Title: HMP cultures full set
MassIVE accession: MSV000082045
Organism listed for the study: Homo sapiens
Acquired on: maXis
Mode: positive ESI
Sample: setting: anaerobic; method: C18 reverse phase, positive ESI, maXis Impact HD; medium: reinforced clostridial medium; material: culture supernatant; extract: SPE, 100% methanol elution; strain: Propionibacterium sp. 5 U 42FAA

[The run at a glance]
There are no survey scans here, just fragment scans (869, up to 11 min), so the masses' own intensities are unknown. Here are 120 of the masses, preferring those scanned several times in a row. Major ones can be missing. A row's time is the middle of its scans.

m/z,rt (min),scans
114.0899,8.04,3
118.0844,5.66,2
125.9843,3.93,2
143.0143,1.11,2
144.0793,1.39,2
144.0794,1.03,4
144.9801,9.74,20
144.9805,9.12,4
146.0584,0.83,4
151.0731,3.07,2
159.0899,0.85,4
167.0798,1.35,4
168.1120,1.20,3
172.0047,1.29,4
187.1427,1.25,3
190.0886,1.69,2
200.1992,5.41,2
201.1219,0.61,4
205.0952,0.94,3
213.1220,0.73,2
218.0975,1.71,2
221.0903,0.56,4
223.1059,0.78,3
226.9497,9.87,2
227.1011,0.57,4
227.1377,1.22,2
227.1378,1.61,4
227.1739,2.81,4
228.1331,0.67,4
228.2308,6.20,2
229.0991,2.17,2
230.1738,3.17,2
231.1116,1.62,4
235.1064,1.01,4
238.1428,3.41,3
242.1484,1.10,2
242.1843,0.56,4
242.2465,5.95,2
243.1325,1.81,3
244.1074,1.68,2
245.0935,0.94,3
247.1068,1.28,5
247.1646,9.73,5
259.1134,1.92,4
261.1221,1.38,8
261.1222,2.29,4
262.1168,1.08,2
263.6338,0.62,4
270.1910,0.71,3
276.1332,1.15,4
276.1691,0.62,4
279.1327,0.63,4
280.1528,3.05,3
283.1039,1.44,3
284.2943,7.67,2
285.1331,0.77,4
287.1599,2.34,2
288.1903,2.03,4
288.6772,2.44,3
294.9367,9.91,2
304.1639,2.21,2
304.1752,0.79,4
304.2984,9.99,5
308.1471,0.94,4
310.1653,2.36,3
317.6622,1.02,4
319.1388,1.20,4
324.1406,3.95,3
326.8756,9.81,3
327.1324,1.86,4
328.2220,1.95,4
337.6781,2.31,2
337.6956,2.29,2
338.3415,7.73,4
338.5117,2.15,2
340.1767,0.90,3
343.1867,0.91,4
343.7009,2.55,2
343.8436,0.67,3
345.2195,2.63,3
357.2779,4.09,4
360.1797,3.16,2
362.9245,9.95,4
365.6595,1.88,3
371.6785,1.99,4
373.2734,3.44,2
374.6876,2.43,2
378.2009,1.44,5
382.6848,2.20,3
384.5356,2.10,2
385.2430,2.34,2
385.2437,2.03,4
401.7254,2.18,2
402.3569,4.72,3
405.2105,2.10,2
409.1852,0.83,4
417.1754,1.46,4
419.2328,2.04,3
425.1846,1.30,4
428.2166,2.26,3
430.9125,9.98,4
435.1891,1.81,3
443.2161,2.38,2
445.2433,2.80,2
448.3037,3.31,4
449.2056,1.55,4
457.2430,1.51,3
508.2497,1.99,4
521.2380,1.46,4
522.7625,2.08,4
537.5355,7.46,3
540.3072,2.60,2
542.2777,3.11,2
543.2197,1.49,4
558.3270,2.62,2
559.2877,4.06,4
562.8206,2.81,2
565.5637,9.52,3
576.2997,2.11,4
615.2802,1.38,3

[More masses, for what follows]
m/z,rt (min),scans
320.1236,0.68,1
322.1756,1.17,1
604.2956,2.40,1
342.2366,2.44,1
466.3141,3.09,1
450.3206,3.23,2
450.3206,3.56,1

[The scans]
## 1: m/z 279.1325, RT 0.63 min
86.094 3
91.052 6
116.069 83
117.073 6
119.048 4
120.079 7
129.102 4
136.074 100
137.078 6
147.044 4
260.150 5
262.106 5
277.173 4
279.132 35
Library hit: tyrosyl-proline; C14H18N2O4; [M+H]+; NC(Cc1ccc(O)cc1)C(=O)N1CCCC1C(=O)O.
Peak formulas, by exact mass: 279.132 = C14H19N2O4+ precursor | 262.106 = C14H16NO4+ loss of NH3 | 147.044 = C9H7O2+ | 136.074 = C8H10NO+ tyrosine immonium | 119.048 = C8H7O+ | 116.069 = C5H10NO2+

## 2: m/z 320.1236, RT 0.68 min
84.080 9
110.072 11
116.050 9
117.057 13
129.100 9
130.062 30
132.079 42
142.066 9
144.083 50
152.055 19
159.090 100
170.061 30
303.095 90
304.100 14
[M+H]+ of C15H17N3O5; a weak lead is Tryptophyl-Aspartate, NC(Cc1c[nH]c2ccccc12)C(=O)NC(CC(=O)O)C(=O)O or something close to it. Confidence 0.67. Class: Carboxylic acids and derivatives.
Peak formulas, by exact mass: 303.095 = C15H15N2O5+ loss of NH3 | 159.090 = C10H11N2+ | 152.055 = C4H10NO5+ | 132.079 = C9H10N+ | 130.062 = C4H8N3O2+ | 117.057 = C8H7N+• | 116.050 = C8H6N+ | 84.080 = C5H10N+

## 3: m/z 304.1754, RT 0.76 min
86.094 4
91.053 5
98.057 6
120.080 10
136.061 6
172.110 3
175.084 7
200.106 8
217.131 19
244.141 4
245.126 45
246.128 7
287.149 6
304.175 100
[M+H]+ of C15H21N5O2; probably N=C(N)NCCCC1NC(=O)C(Cc2ccccc2)NC1=O or a near isomer. Confidence 0.77.
Peak formulas, by exact mass: 304.175 = C15H22N5O2+ precursor | 287.149 = C15H19N4O2+ loss of NH3 | 200.106 = C13H14NO+ | 175.084 = C8H9N5+• | 172.110 = C12H14N+ | 136.061 = C5H6N5+ | 120.080 = C8H10N+ | 91.053 = C7H7+

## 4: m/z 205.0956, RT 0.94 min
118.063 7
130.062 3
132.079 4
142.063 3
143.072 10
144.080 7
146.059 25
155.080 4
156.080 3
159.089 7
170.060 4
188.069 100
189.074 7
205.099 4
Level 2: Tryptophan | C11H12N2O2 | [M+H]+ | NC(Cc1c[nH]c2ccccc12)C(=O)O The spectrum does not separate it from O=C(O)CNCc1c[nH]c2ccccc12.
Peak formulas, by exact mass: 205.099 = C11H13N2O2+ precursor | 188.069 = C11H10NO2+ loss of NH3 | 170.060 = C11H8NO+ loss of H2O + NH3 | 146.059 = C9H8NO+ loss of C2H5NO | 144.080 = C10H10N+ loss of CH3NO2 | 143.072 = C10H9N+•

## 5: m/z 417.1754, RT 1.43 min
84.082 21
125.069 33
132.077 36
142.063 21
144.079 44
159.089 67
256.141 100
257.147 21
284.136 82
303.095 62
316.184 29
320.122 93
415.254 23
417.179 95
[M+H]+ of C20H24N4O6; probably O=C(O)CC(NC(=O)C(Cc1c[nH]c2ccccc12)NC(=O)C1CCCN1)C(=O)O or a near isomer. Confidence 0.74.
Peak formulas, by exact mass: 417.179 = C20H25N4O6+ precursor | 320.122 = C15H18N3O5+ loss of C5H7NO | 303.095 = C15H15N2O5+ | 284.136 = C13H20N2O5+• | 257.147 = C12H21N2O4+ | 256.141 = C12H20N2O4+• | 84.082 = C5H10N+

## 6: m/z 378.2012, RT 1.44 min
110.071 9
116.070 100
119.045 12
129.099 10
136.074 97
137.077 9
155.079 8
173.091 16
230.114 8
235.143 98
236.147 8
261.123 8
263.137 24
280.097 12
[M+H]+ of C19H27N3O5; a weak lead is Tyr-Val-Pro, CC(C)C(NC(=O)C(N)Cc1ccc(O)cc1)C(=O)N1CCCC1C(=O)O or something close to it. Confidence 0.65. Class: Carboxylic acids and derivatives.
Peak formulas, by exact mass: 263.137 = C14H19N2O3+ | 261.123 = C14H17N2O3+ | 235.143 = C13H19N2O2+ | 230.114 = C9H16N3O4+ | 173.091 = C7H13N2O3+ | 119.045 = C3H7N2O3+ | 116.070 = C5H10NO2+ | 110.071 = C5H8N3+

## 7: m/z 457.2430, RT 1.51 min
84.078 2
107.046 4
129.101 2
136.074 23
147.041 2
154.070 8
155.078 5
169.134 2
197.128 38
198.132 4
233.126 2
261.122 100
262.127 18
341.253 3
[M+H]+ of C24H32N4O5; a weak lead is Mabetailiamide, CC(C)C1NC(=O)C2CCCN2C(=O)C(Cc2ccc(O)cc2)NC(=O)C2CCCN2C1=O or something close to it. Confidence 0.59. Class: Carboxylic acids and derivatives.
Peak formulas, by exact mass: 261.122 = C14H17N2O3+ | 197.128 = C10H17N2O2+ | 154.070 = C4H12NO5+

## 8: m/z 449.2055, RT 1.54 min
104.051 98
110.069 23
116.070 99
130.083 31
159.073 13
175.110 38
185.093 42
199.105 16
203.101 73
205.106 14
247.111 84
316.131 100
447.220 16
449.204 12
[M+H]+ of C18H32N4O7S; probably CSCCC(NC(=O)C(NC(=O)C(N)C(C)O)C(C)O)C(=O)N1CCCC1C(=O)O or a near isomer. Confidence 0.74. Class: Carboxylic acids and derivatives.
Peak formulas, by exact mass: 449.204 = C18H33N4O7S+ precursor | 316.131 = C13H22N3O4S+ | 247.111 = C10H19N2O3S+ | 203.101 = C8H15N2O4+ | 185.093 = C11H11N3+• | 175.110 = C10H13N3+• | 116.070 = C5H10NO2+

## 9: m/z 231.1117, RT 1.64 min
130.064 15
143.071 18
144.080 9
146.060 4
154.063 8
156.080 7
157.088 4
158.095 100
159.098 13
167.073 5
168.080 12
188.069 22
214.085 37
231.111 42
[M+H]+ of Tetrahydroharman-3-carboxylic acid (C13H14N2O2); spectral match. CC1NC(C(=O)O)Cc2c1[nH]c1ccccc21.
Peak formulas, by exact mass: 231.111 = C13H15N2O2+ precursor | 214.085 = C13H12NO2+ loss of NH3 | 188.069 = C11H10NO2+ loss of C2H5N | 168.080 = C12H10N+ loss of CH5NO2 | 158.095 = C11H12N+ loss of C2H3NO2 | 156.080 = C11H10N+ loss of C2H5NO2 | 146.060 = C9H8NO+ loss of C4H7NO | 144.080 = C10H10N+ loss of C3H5NO2 | 143.071 = C10H9N+• | 130.064 = C9H8N+ indolylmethyl (quinolinium)

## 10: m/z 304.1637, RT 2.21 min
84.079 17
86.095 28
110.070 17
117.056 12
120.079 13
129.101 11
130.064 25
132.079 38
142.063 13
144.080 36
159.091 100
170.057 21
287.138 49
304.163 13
[M+H]+ of C16H21N3O3; a weak lead is tryptophylvaline, CC(C)C(NC(=O)C(N)Cc1c[nH]c2ccccc12)C(=O)O or something close to it. Confidence 0.54. Class: Carboxylic acids and derivatives.
Peak formulas, by exact mass: 304.163 = C16H22N3O3+ precursor | 287.138 = C16H19N2O3+ loss of NH3 | 170.057 = C6H8N3O3+ | 159.091 = C10H11N2+ | 144.080 = C10H10N+ | 142.063 = C10H8N+ | 130.064 = C9H8N+ | 129.101 = C6H13N2O+ | 86.095 = C5H12N+

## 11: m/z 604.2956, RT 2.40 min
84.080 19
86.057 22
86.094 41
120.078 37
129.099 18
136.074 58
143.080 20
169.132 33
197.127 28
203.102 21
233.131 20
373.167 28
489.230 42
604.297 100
[M+H]+ of C29H41N5O9; a weak lead is beta-casochemotide-1, CC(C)C(NC(=O)C1CCCN1C(=O)C(N)Cc1ccc(O)cc1)C(=O)NC(CCC(=O)O)C(=O)N1CCCC1C(=O)O or something close to it. Confidence 0.51. Class: Polypeptides.
Ranked candidates for C29H41N5O9 [M+H]+: beta-casochemotide-1, CC(C)C(NC(=O)C1CCCN1C(=O)C(N)Cc1ccc(O)cc1)C(=O)NC(CCC(=O)O)C(=O)N1CCCC1C(=O)O, p=26% | something else, p=74%
Peak formulas, by exact mass: 604.297 = C29H42N5O9+ precursor | 489.230 = C24H33N4O7+ | 233.131 = C18H17+ | 203.102 = C8H15N2O4+ | 169.132 = C9H17N2O+ | 143.080 = C6H11N2O2+ | 84.080 = C5H10N+

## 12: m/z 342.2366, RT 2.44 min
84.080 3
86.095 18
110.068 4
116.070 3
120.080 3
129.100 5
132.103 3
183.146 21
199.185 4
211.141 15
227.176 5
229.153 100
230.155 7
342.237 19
[M+H]+ of C17H31N3O4; probably diprotin A, CCC(C)C(N)C(=O)N1CCCC1C(=O)NC(C(=O)O)C(C)CC or a near isomer. Confidence 0.87. Class: Carboxylic acids and derivatives. A better scan would help confirm this.
Ranked candidates for C17H31N3O4 [M+H]+: diprotin A, CCC(C)C(N)C(=O)N1CCCC1C(=O)NC(C(=O)O)C(C)CC, p=29% | Leu-Pro-Ile, CCC(C)C(NC(=O)C1CCCN1C(=O)C(N)CC(C)C)C(=O)O, p=6% | Ile-Pro-Leu, CCC(C)C(N)C(=O)N1CCCC1C(=O)NC(CC(C)C)C(=O)O, p=3% | Leu-Pro-Leu, CC(C)CC(N)C(=O)N1CCCC1C(=O)NC(CC(C)C)C(=O)O, p=3% | something else, p=59%
Peak formulas, by exact mass: 342.237 = C17H32N3O4+ precursor | 229.153 = C11H21N2O3+ | 227.176 = C12H23N2O2+

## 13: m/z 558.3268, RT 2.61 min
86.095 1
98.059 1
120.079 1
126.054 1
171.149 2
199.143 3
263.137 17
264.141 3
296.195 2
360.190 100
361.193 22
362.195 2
[M+H]+ of C29H43N5O6; probably CC(C)C(N)C(=O)NC(C(=O)N1CCCC1C(=O)N1CCCC1C(=O)NC(Cc1ccccc1)C(=O)O)C(C)C or a near isomer. Confidence 0.78.
Peak formulas, by exact mass: 360.190 = C19H26N3O4+ | 263.137 = C14H19N2O3+

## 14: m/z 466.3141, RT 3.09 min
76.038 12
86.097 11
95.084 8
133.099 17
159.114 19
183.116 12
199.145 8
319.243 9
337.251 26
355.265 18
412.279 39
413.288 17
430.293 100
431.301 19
[M+H]+ of C26H43NO6; a weak lead is glycohyocholic acid, CC(CCC(=O)NCC(=O)O)C1CCC2C3C(O)C(O)C4CC(O)CCC4(C)C3CCC12C or something close to it. Confidence 0.56. Class: Steroids and steroid derivatives.
Peak formulas, by exact mass: 431.301 = C26H41NO4+• | 430.293 = C26H40NO4+ loss of 2 H2O | 413.288 = C23H41O6+ loss of C3H3N | 412.279 = C23H40O6+• | 355.265 = C24H35O2+ | 337.251 = C24H33O+ | 319.243 = C24H31+ | 183.116 = C14H15+ | 86.097 = C5H12N+ | 76.038 = C2H6NO2+

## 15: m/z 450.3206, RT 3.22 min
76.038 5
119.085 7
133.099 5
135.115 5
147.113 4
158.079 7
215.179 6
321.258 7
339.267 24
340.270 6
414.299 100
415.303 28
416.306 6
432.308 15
Level 3: C26H43NO5 | [M+H]+ | Glycoursodeoxycholic acid or isomer | CC(CCC(=O)NCC(=O)O)C1CCC2C3C(O)CC4CC(O)CCC4(C)C3CCC12C Ambiguous: glycodeoxycholic acid (CC(CCC(=O)NCC(=O)O)C1CCC2C3CCC4CC(O)CCC4(C)C3CC(O)C12C) fits too. Compound class: Lipids and lipid-like molecules > Steroids and steroid derivatives.
Peak formulas, by exact mass: 432.308 = C26H42NO4+ loss of H2O | 414.299 = C26H40NO3+ loss of 2 H2O | 339.267 = C24H35O+ | 321.258 = C24H33+ | 215.179 = C16H23+

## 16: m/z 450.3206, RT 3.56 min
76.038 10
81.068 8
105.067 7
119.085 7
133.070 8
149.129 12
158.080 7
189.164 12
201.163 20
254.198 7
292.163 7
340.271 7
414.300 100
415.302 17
[M+H]+ of C26H43NO5; probably glycodeoxycholic acid, CC(CCC(=O)NCC(=O)O)C1CCC2C3CCC4CC(O)CCC4(C)C3CC(O)C12C or a near isomer. Confidence 0.89. Class: Steroids and steroid derivatives.
Ranked candidates for C26H43NO5 [M+H]+: glycodeoxycholic acid, CC(CCC(=O)NCC(=O)O)C1CCC2C3CCC4CC(O)CCC4(C)C3CC(O)C12C, p=48% | something else, p=52%
Peak formulas, by exact mass: 414.300 = C26H40NO3+ loss of 2 H2O | 201.163 = C15H21+ | 189.164 = C14H21+ | 158.080 = C7H12NO3+ | 119.085 = C9H11+ | 76.038 = C2H6NO2+

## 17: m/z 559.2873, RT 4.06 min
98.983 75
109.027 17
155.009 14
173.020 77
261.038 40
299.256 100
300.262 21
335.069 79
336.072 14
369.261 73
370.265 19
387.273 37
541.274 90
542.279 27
Likely the lipid LPI 15:0 (C24H47O12P, [M+H]+). Confidence 0.76.
Peak formulas, by exact mass: 541.274 = C24H46O11P+ loss of H2O | 387.273 = C21H39O6+ | 369.261 = C21H37O5+ | 299.256 = C18H35O3+ | 173.020 = C3H10O6P+ | 155.009 = C3H8O5P+ | 98.983 = H4O4P+

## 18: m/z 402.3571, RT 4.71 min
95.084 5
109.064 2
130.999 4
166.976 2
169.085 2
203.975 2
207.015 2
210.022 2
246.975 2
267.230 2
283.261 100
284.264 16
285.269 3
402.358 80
[M]+ of C23H48NO4; a weak lead is 2-hexadecanoyloxyethyl-bis(2-hydroxyethyl)-methylazanium, CCCCCCCCCCCCCCCC(=O)OCC[N+](C)(CCO)CCO or something close to it. A better scan would help confirm this. Confidence 0.64.
Peak formulas, by exact mass: 402.358 = C23H48NO4+ precursor | 283.261 = C18H35O2+ | 95.084 = C7H11+

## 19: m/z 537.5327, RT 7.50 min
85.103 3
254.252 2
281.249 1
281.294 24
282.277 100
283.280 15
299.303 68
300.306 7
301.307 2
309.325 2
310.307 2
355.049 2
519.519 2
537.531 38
[M+H]+ of C34H68N2O2; a weak lead is N-[2-(hexadecanoylamino)ethyl]hexadecanamide, CCCCCCCCCCCCCCCC(=O)NCCNC(=O)CCCCCCCCCCCCCCC or something close to it. Confidence 0.67. Class: Fatty Acyls.
Peak formulas, by exact mass: 537.531 = C34H69N2O2+ precursor | 299.303 = C18H39N2O+ | 282.277 = C18H36NO+ | 281.294 = C18H37N2+

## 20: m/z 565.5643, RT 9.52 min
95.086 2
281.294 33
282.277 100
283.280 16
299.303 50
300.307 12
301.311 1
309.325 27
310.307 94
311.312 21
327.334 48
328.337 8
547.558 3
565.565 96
[M+H]+ of C36H72N2O2; probably N-[2-(hexadecanoylamino)ethyl]octadecanamide, CCCCCCCCCCCCCCCCCC(=O)NCCNC(=O)CCCCCCCCCCCCCCC or a near isomer. Confidence 0.73.
Peak formulas, by exact mass: 565.565 = C36H73N2O2+ precursor | 327.334 = C20H43N2O+ | 310.307 = C20H40NO+ | 309.325 = C20H41N2+ | 299.303 = C18H39N2O+ | 282.277 = C18H36NO+ | 281.294 = C18H37N2+

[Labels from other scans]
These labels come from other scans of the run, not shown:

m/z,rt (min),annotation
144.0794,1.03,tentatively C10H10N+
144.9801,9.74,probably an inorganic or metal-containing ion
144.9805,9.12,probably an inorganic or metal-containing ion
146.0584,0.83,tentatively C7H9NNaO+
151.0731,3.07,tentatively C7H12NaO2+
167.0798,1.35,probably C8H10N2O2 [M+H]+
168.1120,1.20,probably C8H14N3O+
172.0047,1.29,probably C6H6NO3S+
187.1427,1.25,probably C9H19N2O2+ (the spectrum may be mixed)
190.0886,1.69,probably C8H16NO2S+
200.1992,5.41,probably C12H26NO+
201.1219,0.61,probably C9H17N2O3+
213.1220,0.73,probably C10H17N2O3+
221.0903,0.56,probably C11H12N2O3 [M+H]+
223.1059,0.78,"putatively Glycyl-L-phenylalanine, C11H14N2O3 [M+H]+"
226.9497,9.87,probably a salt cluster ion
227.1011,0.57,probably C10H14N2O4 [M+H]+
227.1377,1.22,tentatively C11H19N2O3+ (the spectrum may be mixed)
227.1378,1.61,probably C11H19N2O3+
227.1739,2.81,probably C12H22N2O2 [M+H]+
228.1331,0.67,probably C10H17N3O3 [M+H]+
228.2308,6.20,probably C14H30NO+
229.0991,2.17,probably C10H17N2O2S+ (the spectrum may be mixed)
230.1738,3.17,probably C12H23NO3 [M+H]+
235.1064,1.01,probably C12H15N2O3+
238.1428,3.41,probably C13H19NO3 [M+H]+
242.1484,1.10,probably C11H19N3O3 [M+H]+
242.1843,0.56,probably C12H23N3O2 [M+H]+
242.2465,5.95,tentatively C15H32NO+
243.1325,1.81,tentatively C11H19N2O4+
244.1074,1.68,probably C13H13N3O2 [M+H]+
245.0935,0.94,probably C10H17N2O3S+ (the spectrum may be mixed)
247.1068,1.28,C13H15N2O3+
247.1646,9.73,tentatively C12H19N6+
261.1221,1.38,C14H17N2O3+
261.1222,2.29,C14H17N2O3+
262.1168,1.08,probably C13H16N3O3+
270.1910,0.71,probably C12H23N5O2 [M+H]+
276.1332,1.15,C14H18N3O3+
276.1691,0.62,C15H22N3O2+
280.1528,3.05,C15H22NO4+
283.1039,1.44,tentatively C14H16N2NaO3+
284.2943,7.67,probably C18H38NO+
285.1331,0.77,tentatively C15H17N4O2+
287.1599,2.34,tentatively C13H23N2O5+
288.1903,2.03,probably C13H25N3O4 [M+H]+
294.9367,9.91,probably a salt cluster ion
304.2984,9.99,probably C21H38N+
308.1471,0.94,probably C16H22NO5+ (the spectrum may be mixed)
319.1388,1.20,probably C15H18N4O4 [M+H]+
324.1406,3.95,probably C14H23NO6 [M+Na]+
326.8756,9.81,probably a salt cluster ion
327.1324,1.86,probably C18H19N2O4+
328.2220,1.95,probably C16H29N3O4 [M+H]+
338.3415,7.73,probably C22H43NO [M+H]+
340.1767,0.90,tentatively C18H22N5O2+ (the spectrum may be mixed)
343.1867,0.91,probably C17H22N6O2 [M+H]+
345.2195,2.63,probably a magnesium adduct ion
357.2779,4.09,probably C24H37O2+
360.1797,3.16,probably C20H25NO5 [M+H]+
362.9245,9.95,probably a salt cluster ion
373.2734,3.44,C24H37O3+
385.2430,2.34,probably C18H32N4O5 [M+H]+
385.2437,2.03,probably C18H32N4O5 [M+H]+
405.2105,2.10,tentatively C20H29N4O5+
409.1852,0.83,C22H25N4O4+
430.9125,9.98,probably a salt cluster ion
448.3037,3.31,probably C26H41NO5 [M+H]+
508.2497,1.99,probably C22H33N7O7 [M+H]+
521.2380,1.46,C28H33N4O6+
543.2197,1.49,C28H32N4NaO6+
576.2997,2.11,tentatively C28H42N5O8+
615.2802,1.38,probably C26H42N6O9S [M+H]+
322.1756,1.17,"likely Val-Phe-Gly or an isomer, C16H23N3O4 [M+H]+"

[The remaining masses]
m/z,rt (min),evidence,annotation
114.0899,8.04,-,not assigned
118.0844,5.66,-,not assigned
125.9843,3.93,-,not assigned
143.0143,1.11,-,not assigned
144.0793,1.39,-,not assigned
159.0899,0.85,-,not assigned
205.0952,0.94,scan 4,"putatively Tryptophan or an isomer, C11H12N2O2 [M+H]+"
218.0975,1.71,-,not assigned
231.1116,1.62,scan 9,"putatively Tetrahydroharman-3-carboxylic acid, C13H14N2O2 [M+H]+"
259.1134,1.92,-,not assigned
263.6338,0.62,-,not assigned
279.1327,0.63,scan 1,"putatively tyrosyl-proline, C14H18N2O4 [M+H]+"
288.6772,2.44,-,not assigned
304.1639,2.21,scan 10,"tentatively tryptophylvaline or an isomer, C16H21N3O3 [M+H]+"
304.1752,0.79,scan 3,"likely N=C(N)NCCCC1NC(=O)C(Cc2ccccc2)NC1=O or an isomer, C15H21N5O2 [M+H]+"
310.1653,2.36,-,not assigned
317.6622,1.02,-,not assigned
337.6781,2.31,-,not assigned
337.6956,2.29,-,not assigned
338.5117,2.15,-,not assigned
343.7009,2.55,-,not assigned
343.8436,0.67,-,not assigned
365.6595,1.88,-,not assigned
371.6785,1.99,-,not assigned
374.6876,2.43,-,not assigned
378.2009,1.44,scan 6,"tentatively Tyr-Val-Pro or an isomer, C19H27N3O5 [M+H]+"
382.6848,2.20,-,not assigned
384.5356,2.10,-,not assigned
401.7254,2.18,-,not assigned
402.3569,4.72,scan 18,"tentatively 2-hexadecanoyloxyethyl-bis(2-hydroxyethyl)-methylazanium or an isomer, C23H48NO4 [M]+, usually a lab contaminant"
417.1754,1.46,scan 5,"likely O=C(O)CC(NC(=O)C(Cc1c[nH]c2ccccc12)NC(=O)C1CCCN1)C(=O)O or an isomer, C20H24N4O6 [M+H]+"
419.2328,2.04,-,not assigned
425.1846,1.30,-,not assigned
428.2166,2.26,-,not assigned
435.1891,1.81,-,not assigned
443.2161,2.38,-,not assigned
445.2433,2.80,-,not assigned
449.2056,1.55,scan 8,"likely CSCCC(NC(=O)C(NC(=O)C(N)C(C)O)C(C)O)C(=O)N1CCCC1C(=O)O or an isomer, C18H32N4O7S [M+H]+"
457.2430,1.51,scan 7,"tentatively Mabetailiamide or an isomer, C24H32N4O5 [M+H]+"
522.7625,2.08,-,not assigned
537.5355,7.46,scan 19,"tentatively N-[2-(hexadecanoylamino)ethyl]hexadecanamide or an isomer, C34H68N2O2 [M+H]+, usually a lab contaminant"
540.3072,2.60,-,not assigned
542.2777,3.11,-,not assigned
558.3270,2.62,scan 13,"likely CC(C)C(N)C(=O)NC(C(=O)N1CCCC1C(=O)N1CCCC1C(=O)NC(Cc1ccccc1)C(=O)O)C(C)C or an isomer, C29H43N5O6 [M+H]+"
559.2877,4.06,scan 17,"likely LPI 15:0, C24H47O12P [M+H]+"
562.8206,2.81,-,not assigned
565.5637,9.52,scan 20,"likely N-[2-(hexadecanoylamino)ethyl]octadecanamide or an isomer, C36H72N2O2 [M+H]+, usually a lab contaminant"
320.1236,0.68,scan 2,"tentatively Tryptophyl-Aspartate or an isomer, C15H17N3O5 [M+H]+"
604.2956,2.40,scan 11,"tentatively beta-casochemotide-1 or an isomer, C29H41N5O9 [M+H]+"
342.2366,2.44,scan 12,"likely diprotin A or an isomer, C17H31N3O4 [M+H]+"
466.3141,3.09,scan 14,"tentatively glycohyocholic acid or an isomer, C26H43NO6 [M+H]+"
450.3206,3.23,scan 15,"tentatively Glycoursodeoxycholic acid or an isomer, C26H43NO5 [M+H]+"
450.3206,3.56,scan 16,"likely glycodeoxycholic acid or an isomer, C26H43NO5 [M+H]+"

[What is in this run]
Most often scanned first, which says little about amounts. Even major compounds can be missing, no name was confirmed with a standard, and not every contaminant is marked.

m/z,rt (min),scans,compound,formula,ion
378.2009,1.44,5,tentatively Tyr-Val-Pro or an isomer,C19H27N3O5,[M+H]+
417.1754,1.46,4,likely O=C(O)CC(NC(=O)C(Cc1c[nH]c2ccccc12)NC(=O)C1CCCN1)C(=O)O or an isomer,C20H24N4O6,[M+H]+
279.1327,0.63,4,putatively tyrosyl-proline,C14H18N2O4,[M+H]+
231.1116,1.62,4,putatively Tetrahydroharman-3-carboxylic acid,C13H14N2O2,[M+H]+
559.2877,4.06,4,likely LPI 15:0,C24H47O12P,[M+H]+
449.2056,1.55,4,likely CSCCC(NC(=O)C(NC(=O)C(N)C(C)O)C(C)O)C(=O)N1CCCC1C(=O)O or an isomer,C18H32N4O7S,[M+H]+
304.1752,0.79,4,likely N=C(N)NCCCC1NC(=O)C(Cc2ccccc2)NC1=O or an isomer,C15H21N5O2,[M+H]+
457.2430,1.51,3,tentatively Mabetailiamide or an isomer,C24H32N4O5,[M+H]+
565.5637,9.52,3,"likely N-[2-(hexadecanoylamino)ethyl]octadecanamide or an isomer, usually a lab contaminant",C36H72N2O2,[M+H]+
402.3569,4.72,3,"tentatively 2-hexadecanoyloxyethyl-bis(2-hydroxyethyl)-methylazanium or an isomer, usually a lab contaminant",C23H48NO4,[M]+
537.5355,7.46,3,"tentatively N-[2-(hexadecanoylamino)ethyl]hexadecanamide or an isomer, usually a lab contaminant",C34H68N2O2,[M+H]+
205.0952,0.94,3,putatively Tryptophan or an isomer,C11H12N2O2,[M+H]+
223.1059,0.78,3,putatively Glycyl-L-phenylalanine,C11H14N2O3,[M+H]+
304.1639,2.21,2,tentatively tryptophylvaline or an isomer,C16H21N3O3,[M+H]+
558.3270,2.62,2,likely CC(C)C(N)C(=O)NC(C(=O)N1CCCC1C(=O)N1CCCC1C(=O)NC(Cc1ccccc1)C(=O)O)C(C)C or an isomer,C29H43N5O6,[M+H]+
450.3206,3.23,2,tentatively Glycoursodeoxycholic acid or an isomer,C26H43NO5,[M+H]+
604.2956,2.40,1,tentatively beta-casochemotide-1 or an isomer,C29H41N5O9,[M+H]+
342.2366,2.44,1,likely diprotin A or an isomer,C17H31N3O4,[M+H]+
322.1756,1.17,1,likely Val-Phe-Gly or an isomer,C16H23N3O4,[M+H]+
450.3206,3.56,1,likely glycodeoxycholic acid or an isomer,C26H43NO5,[M+H]+
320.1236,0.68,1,tentatively Tryptophyl-Aspartate or an isomer,C15H17N3O5,[M+H]+
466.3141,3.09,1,tentatively glycohyocholic acid or an isomer,C26H43NO6,[M+H]+